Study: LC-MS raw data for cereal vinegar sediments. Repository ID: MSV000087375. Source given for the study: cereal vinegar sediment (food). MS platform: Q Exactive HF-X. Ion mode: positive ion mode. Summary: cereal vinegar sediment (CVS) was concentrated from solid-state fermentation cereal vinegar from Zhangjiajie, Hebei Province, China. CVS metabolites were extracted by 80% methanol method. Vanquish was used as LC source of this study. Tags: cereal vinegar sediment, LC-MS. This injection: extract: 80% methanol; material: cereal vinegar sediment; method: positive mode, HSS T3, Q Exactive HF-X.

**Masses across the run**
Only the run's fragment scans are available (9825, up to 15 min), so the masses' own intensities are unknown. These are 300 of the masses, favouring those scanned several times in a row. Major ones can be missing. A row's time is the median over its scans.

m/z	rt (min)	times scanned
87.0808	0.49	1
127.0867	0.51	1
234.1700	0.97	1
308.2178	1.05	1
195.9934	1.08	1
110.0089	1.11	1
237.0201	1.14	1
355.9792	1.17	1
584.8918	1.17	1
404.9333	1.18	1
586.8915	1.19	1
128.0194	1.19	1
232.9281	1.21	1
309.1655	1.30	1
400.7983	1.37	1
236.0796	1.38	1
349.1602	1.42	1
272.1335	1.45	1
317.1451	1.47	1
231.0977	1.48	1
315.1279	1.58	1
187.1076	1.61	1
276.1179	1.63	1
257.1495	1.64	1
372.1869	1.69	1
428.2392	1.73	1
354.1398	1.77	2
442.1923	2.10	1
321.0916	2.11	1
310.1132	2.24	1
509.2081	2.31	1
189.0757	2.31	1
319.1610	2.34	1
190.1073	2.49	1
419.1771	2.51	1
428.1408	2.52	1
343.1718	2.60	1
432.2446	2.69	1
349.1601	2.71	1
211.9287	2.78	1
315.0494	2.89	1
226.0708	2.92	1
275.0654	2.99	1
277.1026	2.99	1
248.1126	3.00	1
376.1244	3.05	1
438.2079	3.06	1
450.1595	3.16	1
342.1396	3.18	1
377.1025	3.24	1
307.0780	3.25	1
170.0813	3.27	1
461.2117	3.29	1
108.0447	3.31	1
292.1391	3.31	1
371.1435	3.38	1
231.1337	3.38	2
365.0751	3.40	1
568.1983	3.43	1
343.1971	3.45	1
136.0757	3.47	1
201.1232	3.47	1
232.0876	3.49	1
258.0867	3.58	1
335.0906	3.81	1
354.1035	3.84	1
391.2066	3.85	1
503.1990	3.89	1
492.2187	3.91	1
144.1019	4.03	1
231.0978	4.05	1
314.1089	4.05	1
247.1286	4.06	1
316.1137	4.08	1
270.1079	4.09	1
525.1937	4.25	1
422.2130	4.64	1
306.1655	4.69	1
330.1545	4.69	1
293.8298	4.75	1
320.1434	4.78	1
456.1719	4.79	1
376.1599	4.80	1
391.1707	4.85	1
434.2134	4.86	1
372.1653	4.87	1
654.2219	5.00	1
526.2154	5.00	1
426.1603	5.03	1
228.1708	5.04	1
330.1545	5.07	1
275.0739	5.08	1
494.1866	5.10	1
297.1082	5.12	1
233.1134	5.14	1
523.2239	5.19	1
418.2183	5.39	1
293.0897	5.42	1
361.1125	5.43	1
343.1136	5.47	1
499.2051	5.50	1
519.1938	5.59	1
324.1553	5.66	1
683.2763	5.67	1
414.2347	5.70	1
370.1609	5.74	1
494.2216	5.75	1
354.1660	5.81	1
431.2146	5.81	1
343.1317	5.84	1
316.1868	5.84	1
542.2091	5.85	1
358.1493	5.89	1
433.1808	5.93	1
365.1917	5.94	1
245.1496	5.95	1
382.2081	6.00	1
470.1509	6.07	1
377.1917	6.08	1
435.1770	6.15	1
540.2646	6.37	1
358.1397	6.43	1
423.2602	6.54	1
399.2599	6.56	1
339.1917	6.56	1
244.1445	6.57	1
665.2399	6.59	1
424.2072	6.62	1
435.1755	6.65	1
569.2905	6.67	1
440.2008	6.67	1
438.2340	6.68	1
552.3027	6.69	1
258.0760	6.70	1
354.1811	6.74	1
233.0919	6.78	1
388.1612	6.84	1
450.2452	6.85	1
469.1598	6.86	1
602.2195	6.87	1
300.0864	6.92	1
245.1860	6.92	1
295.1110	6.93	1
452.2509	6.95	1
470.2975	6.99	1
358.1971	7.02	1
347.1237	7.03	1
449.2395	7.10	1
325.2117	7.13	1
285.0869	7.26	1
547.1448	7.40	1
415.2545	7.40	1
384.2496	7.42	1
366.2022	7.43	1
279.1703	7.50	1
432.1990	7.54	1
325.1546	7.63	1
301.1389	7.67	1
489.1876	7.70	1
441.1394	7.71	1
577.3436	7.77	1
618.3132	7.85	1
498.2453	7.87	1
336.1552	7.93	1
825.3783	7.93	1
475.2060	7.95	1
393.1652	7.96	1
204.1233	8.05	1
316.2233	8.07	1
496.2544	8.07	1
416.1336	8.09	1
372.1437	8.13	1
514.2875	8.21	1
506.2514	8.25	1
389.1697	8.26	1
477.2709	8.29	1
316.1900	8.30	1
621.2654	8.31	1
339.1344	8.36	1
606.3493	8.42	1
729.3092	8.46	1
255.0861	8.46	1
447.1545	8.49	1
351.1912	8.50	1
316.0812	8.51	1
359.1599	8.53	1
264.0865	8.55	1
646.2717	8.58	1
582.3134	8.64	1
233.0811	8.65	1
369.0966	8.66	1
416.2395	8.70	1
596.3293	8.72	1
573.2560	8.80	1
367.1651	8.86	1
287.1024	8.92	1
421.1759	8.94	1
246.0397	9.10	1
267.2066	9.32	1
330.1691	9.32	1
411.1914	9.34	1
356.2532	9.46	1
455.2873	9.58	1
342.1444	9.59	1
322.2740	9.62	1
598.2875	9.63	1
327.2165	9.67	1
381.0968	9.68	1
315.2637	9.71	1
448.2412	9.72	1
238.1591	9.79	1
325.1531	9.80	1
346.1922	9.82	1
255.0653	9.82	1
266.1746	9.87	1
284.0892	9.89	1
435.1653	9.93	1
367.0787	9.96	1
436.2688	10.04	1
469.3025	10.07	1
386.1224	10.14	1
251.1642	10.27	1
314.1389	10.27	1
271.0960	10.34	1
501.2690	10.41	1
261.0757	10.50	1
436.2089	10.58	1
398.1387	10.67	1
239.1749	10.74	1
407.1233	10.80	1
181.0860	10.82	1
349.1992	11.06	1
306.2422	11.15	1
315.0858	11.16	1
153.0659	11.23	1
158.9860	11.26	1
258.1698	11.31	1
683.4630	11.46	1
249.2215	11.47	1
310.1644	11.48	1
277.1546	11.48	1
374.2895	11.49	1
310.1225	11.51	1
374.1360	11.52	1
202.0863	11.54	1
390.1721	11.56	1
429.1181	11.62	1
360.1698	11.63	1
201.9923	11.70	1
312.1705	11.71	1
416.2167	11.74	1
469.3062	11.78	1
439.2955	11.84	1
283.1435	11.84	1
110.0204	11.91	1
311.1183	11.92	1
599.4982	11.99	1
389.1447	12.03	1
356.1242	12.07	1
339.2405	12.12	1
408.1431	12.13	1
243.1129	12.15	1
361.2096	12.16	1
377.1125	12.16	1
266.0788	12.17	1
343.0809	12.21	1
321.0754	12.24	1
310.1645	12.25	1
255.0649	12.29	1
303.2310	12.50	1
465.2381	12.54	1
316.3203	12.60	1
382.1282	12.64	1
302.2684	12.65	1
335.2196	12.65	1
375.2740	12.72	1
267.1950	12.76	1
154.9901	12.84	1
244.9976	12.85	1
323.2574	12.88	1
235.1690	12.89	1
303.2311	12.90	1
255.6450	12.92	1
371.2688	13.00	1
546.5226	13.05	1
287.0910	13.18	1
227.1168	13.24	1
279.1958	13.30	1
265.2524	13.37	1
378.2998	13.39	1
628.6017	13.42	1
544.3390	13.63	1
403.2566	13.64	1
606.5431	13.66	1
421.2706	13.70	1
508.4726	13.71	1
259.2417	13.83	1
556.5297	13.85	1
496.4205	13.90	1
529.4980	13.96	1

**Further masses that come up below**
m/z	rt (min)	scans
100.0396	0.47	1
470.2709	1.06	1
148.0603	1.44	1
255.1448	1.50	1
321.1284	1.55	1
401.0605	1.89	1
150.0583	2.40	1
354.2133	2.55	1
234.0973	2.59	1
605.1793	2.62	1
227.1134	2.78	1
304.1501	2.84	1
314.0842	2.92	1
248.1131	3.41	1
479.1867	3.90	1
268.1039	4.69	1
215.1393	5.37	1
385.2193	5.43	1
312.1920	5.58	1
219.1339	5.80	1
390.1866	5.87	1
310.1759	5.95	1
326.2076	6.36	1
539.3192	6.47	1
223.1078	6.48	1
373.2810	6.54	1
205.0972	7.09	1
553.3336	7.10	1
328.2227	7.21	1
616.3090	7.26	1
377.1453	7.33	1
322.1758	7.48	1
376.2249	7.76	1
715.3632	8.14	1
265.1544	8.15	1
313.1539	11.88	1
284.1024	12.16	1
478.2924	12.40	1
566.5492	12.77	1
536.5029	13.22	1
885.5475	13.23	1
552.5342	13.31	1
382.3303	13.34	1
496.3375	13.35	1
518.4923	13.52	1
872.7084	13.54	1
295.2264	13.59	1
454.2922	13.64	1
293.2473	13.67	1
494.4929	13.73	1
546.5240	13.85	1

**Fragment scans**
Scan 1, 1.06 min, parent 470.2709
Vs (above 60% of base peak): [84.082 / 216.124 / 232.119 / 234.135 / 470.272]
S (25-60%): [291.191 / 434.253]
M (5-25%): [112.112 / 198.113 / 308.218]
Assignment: [M+H]+ of C19H39N3O10; best candidate, uncertain: O=C(CNCCCCNCCCNCC(=O)C(O)C(O)C(O)CO)C(O)C(O)C(O)CO. Class: Organooxygen compounds.
Assigned peaks:
  84.082: C5H10N+
  112.112: C7H14N+
  198.113: C10H16NO3+
  216.124: C10H18NO4+
  232.119: C10H18NO5+
  234.135: C10H20NO5+
  308.218: C13H30N3O5+
  434.253: C19H36N3O8+
  470.272: C19H40N3O10+ (precursor)
Candidates for C19H39N3O10 [M+H]+, with the chance of each:
  O=C(CNCCCCNCCCNCC(=O)C(O)C(O)C(O)CO)C(O)C(O)C(O)CO: 52%
  NCCCNCCCCNCC(=O)C(O)C(OC1OC(CO)C(O)C(O)C1O)C(O)CO (in silico): 3%
  other: 45%

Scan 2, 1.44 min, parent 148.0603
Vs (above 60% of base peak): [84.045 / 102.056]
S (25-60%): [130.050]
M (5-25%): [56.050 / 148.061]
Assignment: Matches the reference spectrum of glutamic acid. Formula C5H9NO4, ion [M+H]+, structure NC(CCC(=O)O)C(=O)O.
Assigned peaks:
  56.050: C3H6N+
  84.045: C4H6NO+
  102.056: C4H8NO2+
  130.050: C5H8NO3+
  148.061: C5H10NO4+ (precursor)

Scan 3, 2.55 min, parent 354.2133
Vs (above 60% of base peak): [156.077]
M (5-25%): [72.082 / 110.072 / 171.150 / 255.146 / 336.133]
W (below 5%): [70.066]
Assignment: [M+H]+ of C16H27N5O4; a weak lead is CC(C)C(N)C(=O)NC(C(=O)NC(Cc1cnc[nH]1)C(=O)O)C(C)C or something close to it.
Assigned peaks:
  70.066: C4H8N+
  72.082: C4H10N+
  110.072: C5H8N3+
  156.077: C6H10N3O2+
  171.150: C9H19N2O+
  255.146: C11H19N4O3+
Candidates for C16H27N5O4 [M+H]+, with the chance of each:
  CC(C)C(N)C(=O)NC(C(=O)NC(Cc1cnc[nH]1)C(=O)O)C(C)C: 25%
  other: 75%

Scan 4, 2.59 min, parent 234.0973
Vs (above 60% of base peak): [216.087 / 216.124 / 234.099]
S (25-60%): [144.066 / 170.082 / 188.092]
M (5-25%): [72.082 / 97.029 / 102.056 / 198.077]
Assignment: [M+H-H2O]+ of C9H17NO7; a weak lead is CC(NC(C=O)C(O)C(O)C(O)CO)C(=O)O or something close to it.
Assigned peaks:
  72.082: C4H10N+
  97.029: C5H5O2+
  102.056: C4H8NO2+
  144.066: C6H10NO3+
  170.082: C8H12NO3+
  188.092: C8H14NO4+
  198.077: C9H12NO4+
  216.087: C9H14NO5+
  234.099: C9H16NO6+ (precursor)
Candidates for C9H17NO7 [M+H-H2O]+, with the chance of each:
  CC(NC(C=O)C(O)C(O)C(O)CO)C(=O)O: 36%
  other: 64%

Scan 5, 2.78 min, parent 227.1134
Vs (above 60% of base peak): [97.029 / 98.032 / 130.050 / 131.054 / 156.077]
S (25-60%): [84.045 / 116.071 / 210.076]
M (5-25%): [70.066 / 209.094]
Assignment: [M+H]+ of C9H14N4O3; a weak lead is Alanylhistidine, CC(N)C(=O)NC(Cc1cnc[nH]1)C(=O)O or something close to it.
Assigned peaks:
  70.066: C4H8N+
  84.045: C4H6NO+
  97.029: C5H5O2+
  116.071: C5H10NO2+
  130.050: C5H8NO3+
  156.077: C6H10N3O2+
Candidates for C9H14N4O3 [M+H]+, with the chance of each:
  Alanylhistidine, CC(N)C(=O)NC(Cc1cnc[nH]1)C(=O)O: 16%
  other: 84%

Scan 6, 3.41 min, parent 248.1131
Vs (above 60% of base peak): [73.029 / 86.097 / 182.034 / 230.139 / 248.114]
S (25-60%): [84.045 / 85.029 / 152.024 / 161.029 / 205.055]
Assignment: [M+H]+ of C10H17NO6; a weak lead is Linamarin, CC(C)(C#N)OC1OC(CO)C(O)C(O)C1O or something close to it.
Assigned peaks:
  73.029: C3H5O2+
  84.045: C4H6NO+
  85.029: C4H5O2+
  86.097: C5H12N+
  248.114: C10H18NO6+ (precursor)
Candidates for C10H17NO6 [M+H]+, with the chance of each:
  Linamarin, CC(C)(C#N)OC1OC(CO)C(O)C(O)C1O: 10%
  other: 90%

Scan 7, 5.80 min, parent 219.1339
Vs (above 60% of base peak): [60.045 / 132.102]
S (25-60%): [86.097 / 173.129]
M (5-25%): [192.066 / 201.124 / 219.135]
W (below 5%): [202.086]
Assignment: Serylleucine, C9H18N2O4, [M+H]+, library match (level 2). SMILES N(C(=O)C(N)CO)C(CC(C)C)C(=O)O A positional isomer or stereoisomer could give the same spectrum.
Assigned peaks:
  60.045: C2H6NO+
  86.097: C5H12N+
  132.102: C6H14NO2+
  173.129: C8H17N2O2+
  201.124: C9H17N2O3+
  219.135: C9H19N2O4+ (precursor)

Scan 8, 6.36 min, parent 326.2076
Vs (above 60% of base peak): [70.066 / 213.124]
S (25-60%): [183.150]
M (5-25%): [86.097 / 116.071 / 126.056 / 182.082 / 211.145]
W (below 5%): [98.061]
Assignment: [M+H]+ of C16H27N3O4; a weak lead is Ile-Pro-Pro, CCC(C)C(N)C(=O)N1CCCC1C(=O)N1CCCC1C(=O)O or something close to it. Class: Polypeptides.
Assigned peaks:
  70.066: C4H8N+
  86.097: C5H12N+
  98.061: C5H8NO+
  116.071: C5H10NO2+
  126.056: C6H8NO2+
  182.082: C9H12NO3+
  183.150: C10H19N2O+
  211.145: C11H19N2O2+
  213.124: C10H17N2O3+

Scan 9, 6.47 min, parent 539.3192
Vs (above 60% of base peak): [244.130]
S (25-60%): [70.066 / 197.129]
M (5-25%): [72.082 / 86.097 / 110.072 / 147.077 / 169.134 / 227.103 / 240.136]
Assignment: [M+H]+ of C25H42N6O7; a weak lead is CC(C)C(N)C(=O)N1CCCC1C(=O)NC(C(=O)N1CCCC1C(=O)NC(CCC(N)=O)C(=O)O)C(C)C or something close to it.
Assigned peaks:
  70.066: C4H8N+
  72.082: C4H10N+
  86.097: C5H12N+
  110.072: C5H8N3+
  147.077: C5H11N2O3+
  169.134: C9H17N2O+
  197.129: C10H17N2O2+
  227.103: C10H15N2O4+
  240.136: C11H18N3O3+
  244.130: C10H18N3O4+

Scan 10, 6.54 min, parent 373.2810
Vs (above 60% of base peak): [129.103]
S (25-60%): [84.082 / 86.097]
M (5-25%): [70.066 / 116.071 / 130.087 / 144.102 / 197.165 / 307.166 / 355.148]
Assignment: [M+H]+ of C18H36N4O4; a weak lead is Leu-Lys-Leu, CC(C)CC(N)C(=O)NC(CCCCN)C(=O)NC(CC(C)C)C(=O)O or something close to it.
Assigned peaks:
  70.066: C4H8N+
  84.082: C5H10N+
  86.097: C5H12N+
  116.071: C5H10NO2+
  129.103: C6H13N2O+
  130.087: C6H12NO2+
  144.102: C7H14NO2+
  197.165: C11H21N2O+

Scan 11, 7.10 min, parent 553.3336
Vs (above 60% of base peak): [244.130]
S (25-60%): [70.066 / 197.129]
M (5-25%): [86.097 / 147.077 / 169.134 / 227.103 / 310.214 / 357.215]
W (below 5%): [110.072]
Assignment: [M+H]+ of C26H44N6O7; a weak lead is CC(C)CC(N)C(=O)N1CCCC1C(=O)NC(C(=O)N1CCCC1C(=O)NC(CCC(N)=O)C(=O)O)C(C)C or something close to it.
Assigned peaks:
  70.066: C4H8N+
  86.097: C5H12N+
  110.072: C5H8N3+
  147.077: C5H11N2O3+
  169.134: C9H17N2O+
  197.129: C10H17N2O2+
  227.103: C10H15N2O4+
  244.130: C10H18N3O4+
  310.214: C16H28N3O3+
  357.215: C16H29N4O5+

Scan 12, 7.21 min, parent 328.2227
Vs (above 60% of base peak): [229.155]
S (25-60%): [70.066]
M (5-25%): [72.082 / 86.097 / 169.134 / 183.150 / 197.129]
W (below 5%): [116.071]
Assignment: [M+H]+ of C16H29N3O4; a weak lead is Diprotin B, CC(C)CC(NC(=O)C1CCCN1C(=O)C(N)C(C)C)C(=O)O or something close to it.
Assigned peaks:
  70.066: C4H8N+
  72.082: C4H10N+
  86.097: C5H12N+
  116.071: C5H10NO2+
  169.134: C9H17N2O+
  183.150: C10H19N2O+
  197.129: C10H17N2O2+
  229.155: C11H21N2O3+
Candidates for C16H29N3O4 [M+H]+, with the chance of each:
  Diprotin B, CC(C)CC(NC(=O)C1CCCN1C(=O)C(N)C(C)C)C(=O)O: 30%
  CCC(C)C(NC(=O)C1CCCN1C(=O)C(N)C(C)C)C(=O)O: 11%
  other: 59%

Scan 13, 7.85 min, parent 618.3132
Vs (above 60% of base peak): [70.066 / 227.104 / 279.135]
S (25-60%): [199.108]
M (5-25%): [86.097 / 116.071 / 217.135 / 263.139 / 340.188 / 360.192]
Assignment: [M+H]+ of C30H43N5O9; a weak lead is CC(C)CC(NC(=O)C(CCC(=O)O)NC(=O)C1CCCN1)C(=O)N1CCCC1C(=O)NC(Cc1ccc(O)cc1)C(=O)O or something close to it.
Assigned peaks:
  70.066: C4H8N+
  86.097: C5H12N+
  116.071: C5H10NO2+
  199.108: C9H15N2O3+
  217.135: C13H17N2O+
  227.104: C10H15N2O4+
  263.139: C12H17N5O2+•
  279.135: C14H19N2O4+
  340.188: C16H26N3O5+
  360.192: C19H26N3O4+

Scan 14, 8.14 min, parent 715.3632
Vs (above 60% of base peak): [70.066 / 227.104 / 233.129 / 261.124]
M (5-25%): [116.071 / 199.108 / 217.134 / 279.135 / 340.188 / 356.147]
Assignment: [M+H]+ of C35H50N6O10; a weak lead is CC(C)CC(NC(=O)C1CCCN1C(=O)C(Cc1ccc(O)cc1)NC(=O)C1CCCN1C(=O)C(N)CCC(=O)O)C(=O)N1CCCC1C(=O)O or something close to it.
Assigned peaks:
  70.066: C4H8N+
  116.071: C5H10NO2+
  199.108: C9H15N2O3+
  217.134: C13H17N2O+
  227.104: C10H15N2O4+
  233.129: C13H17N2O2+
  261.124: C14H17N2O3+
  279.135: C14H19N2O4+
  340.188: C16H26N3O5+
  356.147: C15H22N3O7+

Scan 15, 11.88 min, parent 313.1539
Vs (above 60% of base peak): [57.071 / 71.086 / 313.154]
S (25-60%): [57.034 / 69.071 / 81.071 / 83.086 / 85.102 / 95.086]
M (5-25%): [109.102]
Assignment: [M+H]+ of C18H20N2O3; a weak lead is Phe-Phe, NC(Cc1ccccc1)C(=O)NC(Cc1ccccc1)C(=O)O or something close to it. This scan alone may not settle the call.
Assigned peaks:
  57.034: C3H5O+
  57.071: C4H9+
  69.071: C5H9+
  71.086: C5H11+
  81.071: C6H9+
  83.086: C6H11+
  85.102: C6H13+
  95.086: C7H11+
  109.102: C8H13+
  313.154: C18H21N2O3+ (precursor)

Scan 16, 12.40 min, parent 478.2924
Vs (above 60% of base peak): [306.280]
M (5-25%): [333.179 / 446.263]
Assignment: [M+H]+ of C23H44NO7P; a weak lead is GP-NAE 18:2, CCCCCC=CCC=CCCCCCCCC(=O)NCCOP(=O)(O)OCC(O)CO or something close to it.
Assigned peaks:
  306.280: C20H36NO+

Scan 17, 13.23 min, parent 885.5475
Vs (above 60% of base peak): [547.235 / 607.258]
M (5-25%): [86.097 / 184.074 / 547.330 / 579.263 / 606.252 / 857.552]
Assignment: [M+H]+ of C55H72N4O6; a weak lead is Pheophytin-b, C=Cc1c(C)c2cc3nc(c4c5[nH]c(cc6nc(cc1[nH]2)C(C=O)=C6CC)c(C)c5C(=O)C4C(=O)OC)C(CCC(=O)OCC=C(C)CCCC(C)CCCC(C)CCCC(C)C)C3C or something close to it.
Assigned peaks:
  86.097: C5H12N+
  547.235: C33H31N4O4+
  547.330: C32H43N4O4+
  579.263: C34H35N4O5+
  606.252: C35H34N4O6+•
  607.258: C35H35N4O6+

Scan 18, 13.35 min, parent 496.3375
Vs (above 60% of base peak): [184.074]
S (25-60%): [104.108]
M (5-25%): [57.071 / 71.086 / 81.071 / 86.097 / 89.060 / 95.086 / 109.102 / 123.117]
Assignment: Lipid: LPC 16:0 (C24H50NO7P, [M+H]+). Branching and the place of the chain on the backbone are not determined.
Assigned peaks:
  57.071: C4H9+
  71.086: C5H11+
  81.071: C6H9+
  86.097: C5H12N+
  95.086: C7H11+
  104.108: C5H14NO+
  109.102: C8H13+
  123.117: C9H15+
  184.074: C5H15NO4P+

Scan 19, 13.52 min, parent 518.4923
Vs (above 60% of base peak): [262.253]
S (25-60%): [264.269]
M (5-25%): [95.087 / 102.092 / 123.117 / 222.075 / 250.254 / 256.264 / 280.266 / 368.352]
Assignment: ceramide; Cer 34:2;O2; C34H65NO3; [M+H-H2O]+. Only the total of carbons and double bonds is known.
Assigned peaks:
  95.087: C7H11+
  102.092: C5H12NO+
  123.117: C9H15+
  250.254: C17H32N+
  256.264: C16H34NO+
  262.253: C18H32N+
  264.269: C18H34N+

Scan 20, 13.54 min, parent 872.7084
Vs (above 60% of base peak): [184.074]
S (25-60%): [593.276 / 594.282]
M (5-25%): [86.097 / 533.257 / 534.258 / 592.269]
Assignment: Level 3: PC 42:1 | C50H98NO8P | [M+H]+.
Assigned peaks:
  86.097: C5H12N+
  184.074: C5H15NO4P+

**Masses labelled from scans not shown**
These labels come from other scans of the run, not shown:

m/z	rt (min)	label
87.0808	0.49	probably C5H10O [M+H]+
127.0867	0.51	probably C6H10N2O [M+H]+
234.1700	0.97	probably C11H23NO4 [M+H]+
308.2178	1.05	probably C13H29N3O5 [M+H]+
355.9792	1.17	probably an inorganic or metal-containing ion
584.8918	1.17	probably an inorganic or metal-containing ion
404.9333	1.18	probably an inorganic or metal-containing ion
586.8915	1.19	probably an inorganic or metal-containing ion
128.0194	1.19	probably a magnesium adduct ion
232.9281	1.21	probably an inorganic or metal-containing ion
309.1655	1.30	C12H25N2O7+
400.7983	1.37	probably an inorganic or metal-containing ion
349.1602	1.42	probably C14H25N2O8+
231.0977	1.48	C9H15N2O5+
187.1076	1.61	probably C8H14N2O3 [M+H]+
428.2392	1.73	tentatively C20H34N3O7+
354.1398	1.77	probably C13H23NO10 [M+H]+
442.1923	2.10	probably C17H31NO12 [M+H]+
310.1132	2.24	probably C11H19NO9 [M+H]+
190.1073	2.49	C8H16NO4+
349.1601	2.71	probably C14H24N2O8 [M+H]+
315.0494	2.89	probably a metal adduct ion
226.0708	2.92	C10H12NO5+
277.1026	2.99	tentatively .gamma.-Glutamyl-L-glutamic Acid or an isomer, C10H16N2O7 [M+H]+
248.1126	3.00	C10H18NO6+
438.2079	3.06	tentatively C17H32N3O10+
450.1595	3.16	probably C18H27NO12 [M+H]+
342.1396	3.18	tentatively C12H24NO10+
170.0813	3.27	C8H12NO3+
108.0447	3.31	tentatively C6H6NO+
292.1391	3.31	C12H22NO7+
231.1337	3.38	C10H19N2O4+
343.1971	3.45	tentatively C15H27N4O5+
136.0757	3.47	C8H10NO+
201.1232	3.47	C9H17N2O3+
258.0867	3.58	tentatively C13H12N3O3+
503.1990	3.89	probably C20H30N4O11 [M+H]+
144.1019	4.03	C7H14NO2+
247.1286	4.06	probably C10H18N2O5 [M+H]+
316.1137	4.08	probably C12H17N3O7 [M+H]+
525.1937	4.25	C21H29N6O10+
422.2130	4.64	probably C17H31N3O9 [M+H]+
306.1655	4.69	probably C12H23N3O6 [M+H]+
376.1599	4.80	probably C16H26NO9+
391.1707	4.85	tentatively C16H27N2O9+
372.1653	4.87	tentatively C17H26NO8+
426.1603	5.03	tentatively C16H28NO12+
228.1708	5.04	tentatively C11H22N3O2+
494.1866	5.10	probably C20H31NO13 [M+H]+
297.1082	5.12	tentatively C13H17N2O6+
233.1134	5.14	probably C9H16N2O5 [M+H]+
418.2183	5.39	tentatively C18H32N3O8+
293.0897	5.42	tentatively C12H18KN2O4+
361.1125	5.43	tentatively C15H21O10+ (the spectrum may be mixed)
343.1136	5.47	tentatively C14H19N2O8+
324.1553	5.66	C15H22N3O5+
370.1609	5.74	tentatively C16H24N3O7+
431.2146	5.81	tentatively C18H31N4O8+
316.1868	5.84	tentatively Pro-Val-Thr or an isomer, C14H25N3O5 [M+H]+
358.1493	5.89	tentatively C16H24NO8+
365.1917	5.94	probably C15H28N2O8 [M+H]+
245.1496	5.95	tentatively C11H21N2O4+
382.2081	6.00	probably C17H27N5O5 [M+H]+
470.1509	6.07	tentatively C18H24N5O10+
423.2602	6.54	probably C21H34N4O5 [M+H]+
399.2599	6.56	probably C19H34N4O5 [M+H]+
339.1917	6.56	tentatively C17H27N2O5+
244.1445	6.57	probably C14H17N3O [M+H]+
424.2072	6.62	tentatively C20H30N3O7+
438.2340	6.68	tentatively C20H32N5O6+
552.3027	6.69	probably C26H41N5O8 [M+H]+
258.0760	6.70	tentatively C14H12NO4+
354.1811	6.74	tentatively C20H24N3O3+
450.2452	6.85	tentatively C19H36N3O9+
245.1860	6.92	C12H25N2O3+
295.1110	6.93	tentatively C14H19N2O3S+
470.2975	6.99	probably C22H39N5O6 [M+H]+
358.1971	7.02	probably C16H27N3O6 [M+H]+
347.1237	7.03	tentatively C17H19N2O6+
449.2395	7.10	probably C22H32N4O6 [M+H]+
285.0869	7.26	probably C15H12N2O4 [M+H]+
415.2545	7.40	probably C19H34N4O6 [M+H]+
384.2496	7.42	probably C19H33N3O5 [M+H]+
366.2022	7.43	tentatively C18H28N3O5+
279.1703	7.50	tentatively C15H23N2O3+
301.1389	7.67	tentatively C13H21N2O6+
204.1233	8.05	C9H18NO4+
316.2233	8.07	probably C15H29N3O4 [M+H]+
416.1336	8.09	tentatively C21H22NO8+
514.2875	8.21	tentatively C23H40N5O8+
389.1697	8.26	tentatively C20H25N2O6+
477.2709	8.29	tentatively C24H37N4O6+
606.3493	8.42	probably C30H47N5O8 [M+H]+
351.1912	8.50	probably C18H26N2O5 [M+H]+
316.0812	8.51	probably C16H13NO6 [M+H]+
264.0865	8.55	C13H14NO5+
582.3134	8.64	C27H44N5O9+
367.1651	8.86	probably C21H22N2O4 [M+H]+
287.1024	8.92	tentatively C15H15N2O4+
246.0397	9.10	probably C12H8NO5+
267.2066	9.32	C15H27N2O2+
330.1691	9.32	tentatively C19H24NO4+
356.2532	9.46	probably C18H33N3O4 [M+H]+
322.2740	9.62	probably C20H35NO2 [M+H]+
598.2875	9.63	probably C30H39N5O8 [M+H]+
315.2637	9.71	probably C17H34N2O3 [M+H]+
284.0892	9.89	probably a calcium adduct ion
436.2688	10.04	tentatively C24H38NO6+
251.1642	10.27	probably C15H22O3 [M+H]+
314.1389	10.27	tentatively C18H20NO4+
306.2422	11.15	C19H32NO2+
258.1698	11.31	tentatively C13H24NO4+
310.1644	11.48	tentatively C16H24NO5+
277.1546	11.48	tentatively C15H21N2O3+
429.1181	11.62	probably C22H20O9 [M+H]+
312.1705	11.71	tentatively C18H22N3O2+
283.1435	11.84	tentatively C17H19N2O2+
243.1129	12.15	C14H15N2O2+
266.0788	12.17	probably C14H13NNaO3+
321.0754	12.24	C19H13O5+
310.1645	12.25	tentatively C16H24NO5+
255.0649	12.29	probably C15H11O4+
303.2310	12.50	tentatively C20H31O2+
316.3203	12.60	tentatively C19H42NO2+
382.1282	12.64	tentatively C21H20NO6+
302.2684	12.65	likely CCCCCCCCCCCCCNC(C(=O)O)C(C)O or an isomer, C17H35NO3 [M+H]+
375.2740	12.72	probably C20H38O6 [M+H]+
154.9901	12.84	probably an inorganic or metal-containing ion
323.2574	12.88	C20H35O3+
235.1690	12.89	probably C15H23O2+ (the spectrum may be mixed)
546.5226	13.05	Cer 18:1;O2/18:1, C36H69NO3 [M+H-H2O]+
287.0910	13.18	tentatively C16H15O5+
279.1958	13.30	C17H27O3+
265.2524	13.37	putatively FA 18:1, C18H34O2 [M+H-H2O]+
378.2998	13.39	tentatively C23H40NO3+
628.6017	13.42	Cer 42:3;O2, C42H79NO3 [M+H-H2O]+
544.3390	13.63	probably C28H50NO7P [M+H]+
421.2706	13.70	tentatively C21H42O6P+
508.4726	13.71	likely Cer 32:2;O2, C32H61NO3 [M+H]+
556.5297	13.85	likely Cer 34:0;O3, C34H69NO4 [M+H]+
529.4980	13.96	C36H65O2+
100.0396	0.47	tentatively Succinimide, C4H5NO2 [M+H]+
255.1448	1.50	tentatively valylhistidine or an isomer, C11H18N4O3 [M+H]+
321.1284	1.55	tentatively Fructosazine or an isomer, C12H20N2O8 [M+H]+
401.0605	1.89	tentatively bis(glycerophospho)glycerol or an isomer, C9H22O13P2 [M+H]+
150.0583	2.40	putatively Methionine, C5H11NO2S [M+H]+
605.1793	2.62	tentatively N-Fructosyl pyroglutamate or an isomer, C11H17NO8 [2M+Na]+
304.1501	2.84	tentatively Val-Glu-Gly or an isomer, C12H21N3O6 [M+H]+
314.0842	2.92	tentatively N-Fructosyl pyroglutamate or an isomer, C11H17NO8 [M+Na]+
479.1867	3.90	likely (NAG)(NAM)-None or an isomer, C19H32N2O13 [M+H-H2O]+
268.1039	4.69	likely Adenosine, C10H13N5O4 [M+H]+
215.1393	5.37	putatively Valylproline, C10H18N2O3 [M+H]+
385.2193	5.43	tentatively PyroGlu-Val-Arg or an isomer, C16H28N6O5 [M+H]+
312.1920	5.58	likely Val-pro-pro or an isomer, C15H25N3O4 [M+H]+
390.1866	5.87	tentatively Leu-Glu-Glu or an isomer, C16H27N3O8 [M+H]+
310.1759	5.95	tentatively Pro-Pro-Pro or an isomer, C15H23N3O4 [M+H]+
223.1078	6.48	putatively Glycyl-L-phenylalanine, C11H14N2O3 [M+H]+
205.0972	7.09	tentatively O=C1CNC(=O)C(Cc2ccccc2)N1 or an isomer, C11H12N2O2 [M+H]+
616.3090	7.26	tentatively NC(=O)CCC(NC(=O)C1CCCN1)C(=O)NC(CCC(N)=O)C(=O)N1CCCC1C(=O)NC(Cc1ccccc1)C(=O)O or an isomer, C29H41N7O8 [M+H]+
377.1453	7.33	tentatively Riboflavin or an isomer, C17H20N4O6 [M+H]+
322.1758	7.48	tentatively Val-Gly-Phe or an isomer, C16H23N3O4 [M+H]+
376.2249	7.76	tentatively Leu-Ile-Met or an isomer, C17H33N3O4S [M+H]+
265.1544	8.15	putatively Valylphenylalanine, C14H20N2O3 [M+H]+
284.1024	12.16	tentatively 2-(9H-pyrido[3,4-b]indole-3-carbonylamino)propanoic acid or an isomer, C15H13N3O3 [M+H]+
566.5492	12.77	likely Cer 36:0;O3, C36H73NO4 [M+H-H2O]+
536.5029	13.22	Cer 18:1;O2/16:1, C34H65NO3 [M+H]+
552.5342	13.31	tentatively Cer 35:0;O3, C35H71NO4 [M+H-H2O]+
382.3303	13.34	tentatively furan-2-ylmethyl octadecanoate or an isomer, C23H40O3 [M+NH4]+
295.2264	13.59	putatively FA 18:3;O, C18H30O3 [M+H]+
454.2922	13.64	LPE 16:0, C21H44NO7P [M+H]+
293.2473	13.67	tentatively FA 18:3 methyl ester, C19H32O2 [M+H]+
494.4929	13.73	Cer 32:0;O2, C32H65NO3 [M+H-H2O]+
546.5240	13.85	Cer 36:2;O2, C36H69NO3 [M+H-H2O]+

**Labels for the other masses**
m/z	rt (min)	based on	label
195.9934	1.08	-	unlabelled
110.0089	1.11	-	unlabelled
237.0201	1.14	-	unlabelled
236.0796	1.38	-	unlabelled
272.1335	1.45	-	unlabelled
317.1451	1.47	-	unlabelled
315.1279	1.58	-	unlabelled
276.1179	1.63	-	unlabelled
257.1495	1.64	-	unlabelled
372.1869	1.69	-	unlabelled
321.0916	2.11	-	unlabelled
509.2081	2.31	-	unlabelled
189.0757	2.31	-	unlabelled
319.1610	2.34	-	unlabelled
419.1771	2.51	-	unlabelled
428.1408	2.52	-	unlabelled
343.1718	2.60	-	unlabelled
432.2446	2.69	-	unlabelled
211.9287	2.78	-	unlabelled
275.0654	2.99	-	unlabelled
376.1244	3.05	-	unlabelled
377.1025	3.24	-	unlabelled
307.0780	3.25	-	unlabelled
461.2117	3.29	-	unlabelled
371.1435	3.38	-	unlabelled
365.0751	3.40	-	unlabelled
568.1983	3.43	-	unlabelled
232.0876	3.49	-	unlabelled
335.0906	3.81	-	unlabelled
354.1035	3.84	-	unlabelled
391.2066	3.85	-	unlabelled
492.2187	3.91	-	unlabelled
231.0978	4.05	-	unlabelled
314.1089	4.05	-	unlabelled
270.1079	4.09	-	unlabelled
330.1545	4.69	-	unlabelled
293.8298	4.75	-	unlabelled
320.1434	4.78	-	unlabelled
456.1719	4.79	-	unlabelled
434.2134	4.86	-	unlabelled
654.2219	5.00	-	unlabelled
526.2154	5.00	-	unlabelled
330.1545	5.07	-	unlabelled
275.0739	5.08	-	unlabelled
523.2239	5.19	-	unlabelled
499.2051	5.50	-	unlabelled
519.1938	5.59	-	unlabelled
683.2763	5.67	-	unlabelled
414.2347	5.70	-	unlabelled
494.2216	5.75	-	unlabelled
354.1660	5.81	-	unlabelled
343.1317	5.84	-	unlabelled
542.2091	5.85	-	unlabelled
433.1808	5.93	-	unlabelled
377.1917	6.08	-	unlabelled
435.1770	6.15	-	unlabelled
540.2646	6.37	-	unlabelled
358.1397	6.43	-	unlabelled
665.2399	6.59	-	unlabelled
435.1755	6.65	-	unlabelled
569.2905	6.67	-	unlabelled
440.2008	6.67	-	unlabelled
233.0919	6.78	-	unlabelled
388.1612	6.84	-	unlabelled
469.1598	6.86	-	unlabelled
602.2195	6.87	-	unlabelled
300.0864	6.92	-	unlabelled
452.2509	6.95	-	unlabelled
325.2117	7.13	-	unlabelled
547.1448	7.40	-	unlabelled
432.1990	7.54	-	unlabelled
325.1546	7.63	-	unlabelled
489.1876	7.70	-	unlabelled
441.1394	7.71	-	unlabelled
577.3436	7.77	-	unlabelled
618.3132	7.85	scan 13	tentatively CC(C)CC(NC(=O)C(CCC(=O)O)NC(=O)C1CCCN1)C(=O)N1CCCC1C(=O)NC(Cc1ccc(O)cc1)C(=O)O or an isomer, C30H43N5O9 [M+H]+
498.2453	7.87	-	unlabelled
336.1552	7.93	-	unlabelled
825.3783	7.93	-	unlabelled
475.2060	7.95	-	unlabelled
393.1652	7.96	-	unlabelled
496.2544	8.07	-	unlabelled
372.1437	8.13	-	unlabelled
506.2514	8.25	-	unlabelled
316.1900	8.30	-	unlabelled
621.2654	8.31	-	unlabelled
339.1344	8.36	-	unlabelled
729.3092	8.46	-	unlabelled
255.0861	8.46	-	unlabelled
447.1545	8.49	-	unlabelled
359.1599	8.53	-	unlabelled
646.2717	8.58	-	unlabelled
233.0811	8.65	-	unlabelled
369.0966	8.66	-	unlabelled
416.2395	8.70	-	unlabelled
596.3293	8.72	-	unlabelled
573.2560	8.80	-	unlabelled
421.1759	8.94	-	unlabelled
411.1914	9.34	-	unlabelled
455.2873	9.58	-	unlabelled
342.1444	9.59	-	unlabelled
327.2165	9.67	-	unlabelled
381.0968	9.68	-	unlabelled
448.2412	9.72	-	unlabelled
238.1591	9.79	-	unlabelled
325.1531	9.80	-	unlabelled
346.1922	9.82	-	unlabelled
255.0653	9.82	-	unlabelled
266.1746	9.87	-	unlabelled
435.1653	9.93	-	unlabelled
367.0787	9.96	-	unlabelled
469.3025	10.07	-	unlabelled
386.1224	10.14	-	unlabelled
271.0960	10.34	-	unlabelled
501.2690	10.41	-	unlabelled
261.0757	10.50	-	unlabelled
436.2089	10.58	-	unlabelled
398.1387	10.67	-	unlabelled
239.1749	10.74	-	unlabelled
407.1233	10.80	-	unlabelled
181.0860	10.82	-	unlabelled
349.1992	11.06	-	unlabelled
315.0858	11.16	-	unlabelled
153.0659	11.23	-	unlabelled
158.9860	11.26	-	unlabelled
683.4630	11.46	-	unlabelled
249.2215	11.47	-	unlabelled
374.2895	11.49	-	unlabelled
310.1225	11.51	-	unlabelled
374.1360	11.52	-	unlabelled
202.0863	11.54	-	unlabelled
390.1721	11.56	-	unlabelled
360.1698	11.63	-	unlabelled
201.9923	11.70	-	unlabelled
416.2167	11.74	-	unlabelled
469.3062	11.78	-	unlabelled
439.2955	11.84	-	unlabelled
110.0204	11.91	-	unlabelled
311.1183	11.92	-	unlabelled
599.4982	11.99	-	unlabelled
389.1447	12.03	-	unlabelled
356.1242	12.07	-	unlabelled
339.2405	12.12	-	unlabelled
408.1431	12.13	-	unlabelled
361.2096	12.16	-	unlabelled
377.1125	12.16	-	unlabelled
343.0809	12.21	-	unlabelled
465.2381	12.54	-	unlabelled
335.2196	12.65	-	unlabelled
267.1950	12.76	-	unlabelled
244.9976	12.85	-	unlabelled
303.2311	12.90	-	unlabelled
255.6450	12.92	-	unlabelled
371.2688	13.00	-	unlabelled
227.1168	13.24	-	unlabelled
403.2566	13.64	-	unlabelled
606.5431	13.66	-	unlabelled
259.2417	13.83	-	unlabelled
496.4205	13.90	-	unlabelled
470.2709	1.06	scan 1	tentatively O=C(CNCCCCNCCCNCC(=O)C(O)C(O)C(O)CO)C(O)C(O)C(O)CO, C19H39N3O10 [M+H]+
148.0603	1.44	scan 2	putatively glutamic acid, C5H9NO4 [M+H]+
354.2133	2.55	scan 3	tentatively CC(C)C(N)C(=O)NC(C(=O)NC(Cc1cnc[nH]1)C(=O)O)C(C)C or an isomer, C16H27N5O4 [M+H]+
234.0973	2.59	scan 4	tentatively CC(NC(C=O)C(O)C(O)C(O)CO)C(=O)O or an isomer, C9H17NO7 [M+H-H2O]+
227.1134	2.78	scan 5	tentatively Alanylhistidine or an isomer, C9H14N4O3 [M+H]+
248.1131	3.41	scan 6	tentatively Linamarin or an isomer, C10H17NO6 [M+H]+
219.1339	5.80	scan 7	putatively Serylleucine or an isomer, C9H18N2O4 [M+H]+
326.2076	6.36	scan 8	tentatively Ile-Pro-Pro or an isomer, C16H27N3O4 [M+H]+
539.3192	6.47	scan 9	tentatively CC(C)C(N)C(=O)N1CCCC1C(=O)NC(C(=O)N1CCCC1C(=O)NC(CCC(N)=O)C(=O)O)C(C)C or an isomer, C25H42N6O7 [M+H]+
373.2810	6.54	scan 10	tentatively Leu-Lys-Leu or an isomer, C18H36N4O4 [M+H]+
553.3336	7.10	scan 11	tentatively CC(C)CC(N)C(=O)N1CCCC1C(=O)NC(C(=O)N1CCCC1C(=O)NC(CCC(N)=O)C(=O)O)C(C)C or an isomer, C26H44N6O7 [M+H]+
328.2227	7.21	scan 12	tentatively Diprotin B or an isomer, C16H29N3O4 [M+H]+
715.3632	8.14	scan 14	tentatively CC(C)CC(NC(=O)C1CCCN1C(=O)C(Cc1ccc(O)cc1)NC(=O)C1CCCN1C(=O)C(N)CCC(=O)O)C(=O)N1CCCC1C(=O)O or an isomer, C35H50N6O10 [M+H]+
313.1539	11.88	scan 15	tentatively Phe-Phe or an isomer, C18H20N2O3 [M+H]+
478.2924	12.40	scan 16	tentatively GP-NAE 18:2 or an isomer, C23H44NO7P [M+H]+
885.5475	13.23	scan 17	tentatively Pheophytin-b or an isomer, C55H72N4O6 [M+H]+
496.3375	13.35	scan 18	LPC 16:0, C24H50NO7P [M+H]+
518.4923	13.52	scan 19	Cer 34:2;O2, C34H65NO3 [M+H-H2O]+
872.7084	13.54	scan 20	PC 42:1, C50H98NO8P [M+H]+

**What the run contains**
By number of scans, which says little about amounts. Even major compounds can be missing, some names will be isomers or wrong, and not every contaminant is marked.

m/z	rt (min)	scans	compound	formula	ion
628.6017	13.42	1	Cer 42:3;O2	C42H79NO3	[M+H-H2O]+
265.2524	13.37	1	putatively FA 18:1	C18H34O2	[M+H-H2O]+
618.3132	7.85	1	tentatively CC(C)CC(NC(=O)C(CCC(=O)O)NC(=O)C1CCCN1)C(=O)N1CCCC1C(=O)NC(Cc1ccc(O)cc1)C(=O)O or an isomer	C30H43N5O9	[M+H]+
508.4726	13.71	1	likely Cer 32:2;O2	C32H61NO3	[M+H]+
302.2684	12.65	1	likely CCCCCCCCCCCCCNC(C(=O)O)C(C)O or an isomer	C17H35NO3	[M+H]+
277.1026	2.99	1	tentatively .gamma.-Glutamyl-L-glutamic Acid or an isomer	C10H16N2O7	[M+H]+
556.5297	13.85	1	likely Cer 34:0;O3	C34H69NO4	[M+H]+
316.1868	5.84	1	tentatively Pro-Val-Thr or an isomer	C14H25N3O5	[M+H]+
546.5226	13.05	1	Cer 18:1;O2/18:1	C36H69NO3	[M+H-H2O]+
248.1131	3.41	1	tentatively Linamarin or an isomer	C10H17NO6	[M+H]+
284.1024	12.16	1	tentatively 2-(9H-pyrido[3,4-b]indole-3-carbonylamino)propanoic acid or an isomer	C15H13N3O3	[M+H]+
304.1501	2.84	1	tentatively Val-Glu-Gly or an isomer	C12H21N3O6	[M+H]+
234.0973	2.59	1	tentatively CC(NC(C=O)C(O)C(O)C(O)CO)C(=O)O or an isomer	C9H17NO7	[M+H-H2O]+
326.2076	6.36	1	tentatively Ile-Pro-Pro or an isomer	C16H27N3O4	[M+H]+
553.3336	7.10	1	tentatively CC(C)CC(N)C(=O)N1CCCC1C(=O)NC(C(=O)N1CCCC1C(=O)NC(CCC(N)=O)C(=O)O)C(C)C or an isomer	C26H44N6O7	[M+H]+
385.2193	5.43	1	tentatively PyroGlu-Val-Arg or an isomer	C16H28N6O5	[M+H]+
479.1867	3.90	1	likely (NAG)(NAM)-None or an isomer	C19H32N2O13	[M+H-H2O]+
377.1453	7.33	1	tentatively Riboflavin or an isomer	C17H20N4O6	[M+H]+
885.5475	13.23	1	tentatively Pheophytin-b or an isomer	C55H72N4O6	[M+H]+
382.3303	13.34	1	tentatively furan-2-ylmethyl octadecanoate or an isomer	C23H40O3	[M+NH4]+
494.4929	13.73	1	Cer 32:0;O2	C32H65NO3	[M+H-H2O]+
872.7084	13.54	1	PC 42:1	C50H98NO8P	[M+H]+
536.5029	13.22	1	Cer 18:1;O2/16:1	C34H65NO3	[M+H]+
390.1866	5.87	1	tentatively Leu-Glu-Glu or an isomer	C16H27N3O8	[M+H]+
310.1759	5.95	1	tentatively Pro-Pro-Pro or an isomer	C15H23N3O4	[M+H]+
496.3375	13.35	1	LPC 16:0	C24H50NO7P	[M+H]+
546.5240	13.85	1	Cer 36:2;O2	C36H69NO3	[M+H-H2O]+
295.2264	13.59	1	putatively FA 18:3;O	C18H30O3	[M+H]+
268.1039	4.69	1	likely Adenosine	C10H13N5O4	[M+H]+
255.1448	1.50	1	tentatively valylhistidine or an isomer	C11H18N4O3	[M+H]+
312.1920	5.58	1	likely Val-pro-pro or an isomer	C15H25N3O4	[M+H]+
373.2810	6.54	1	tentatively Leu-Lys-Leu or an isomer	C18H36N4O4	[M+H]+
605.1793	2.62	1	tentatively N-Fructosyl pyroglutamate or an isomer	C11H17NO8	[2M+Na]+
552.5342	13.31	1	tentatively Cer 35:0;O3	C35H71NO4	[M+H-H2O]+
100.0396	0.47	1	tentatively Succinimide	C4H5NO2	[M+H]+
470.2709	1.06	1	tentatively O=C(CNCCCCNCCCNCC(=O)C(O)C(O)C(O)CO)C(O)C(O)C(O)CO	C19H39N3O10	[M+H]+
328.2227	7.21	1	tentatively Diprotin B or an isomer	C16H29N3O4	[M+H]+
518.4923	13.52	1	Cer 34:2;O2	C34H65NO3	[M+H-H2O]+
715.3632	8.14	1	tentatively CC(C)CC(NC(=O)C1CCCN1C(=O)C(Cc1ccc(O)cc1)NC(=O)C1CCCN1C(=O)C(N)CCC(=O)O)C(=O)N1CCCC1C(=O)O or an isomer	C35H50N6O10	[M+H]+
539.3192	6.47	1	tentatively CC(C)C(N)C(=O)N1CCCC1C(=O)NC(C(=O)N1CCCC1C(=O)NC(CCC(N)=O)C(=O)O)C(C)C or an isomer	C25H42N6O7	[M+H]+
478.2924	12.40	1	tentatively GP-NAE 18:2 or an isomer	C23H44NO7P	[M+H]+
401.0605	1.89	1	tentatively bis(glycerophospho)glycerol or an isomer	C9H22O13P2	[M+H]+
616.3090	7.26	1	tentatively NC(=O)CCC(NC(=O)C1CCCN1)C(=O)NC(CCC(N)=O)C(=O)N1CCCC1C(=O)NC(Cc1ccccc1)C(=O)O or an isomer	C29H41N7O8	[M+H]+
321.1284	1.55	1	tentatively Fructosazine or an isomer	C12H20N2O8	[M+H]+
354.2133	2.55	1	tentatively CC(C)C(N)C(=O)NC(C(=O)NC(Cc1cnc[nH]1)C(=O)O)C(C)C or an isomer	C16H27N5O4	[M+H]+
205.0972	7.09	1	tentatively O=C1CNC(=O)C(Cc2ccccc2)N1 or an isomer	C11H12N2O2	[M+H]+
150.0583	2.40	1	putatively Methionine	C5H11NO2S	[M+H]+
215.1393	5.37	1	putatively Valylproline	C10H18N2O3	[M+H]+
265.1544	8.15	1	putatively Valylphenylalanine	C14H20N2O3	[M+H]+
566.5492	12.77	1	likely Cer 36:0;O3	C36H73NO4	[M+H-H2O]+
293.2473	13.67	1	tentatively FA 18:3 methyl ester	C19H32O2	[M+H]+
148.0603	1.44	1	putatively glutamic acid	C5H9NO4	[M+H]+
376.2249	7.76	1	tentatively Leu-Ile-Met or an isomer	C17H33N3O4S	[M+H]+
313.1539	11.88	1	tentatively Phe-Phe or an isomer	C18H20N2O3	[M+H]+
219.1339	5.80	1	putatively Serylleucine or an isomer	C9H18N2O4	[M+H]+
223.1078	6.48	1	putatively Glycyl-L-phenylalanine	C11H14N2O3	[M+H]+
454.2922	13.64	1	LPE 16:0	C21H44NO7P	[M+H]+
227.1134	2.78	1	tentatively Alanylhistidine or an isomer	C9H14N4O3	[M+H]+
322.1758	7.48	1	tentatively Val-Gly-Phe or an isomer	C16H23N3O4	[M+H]+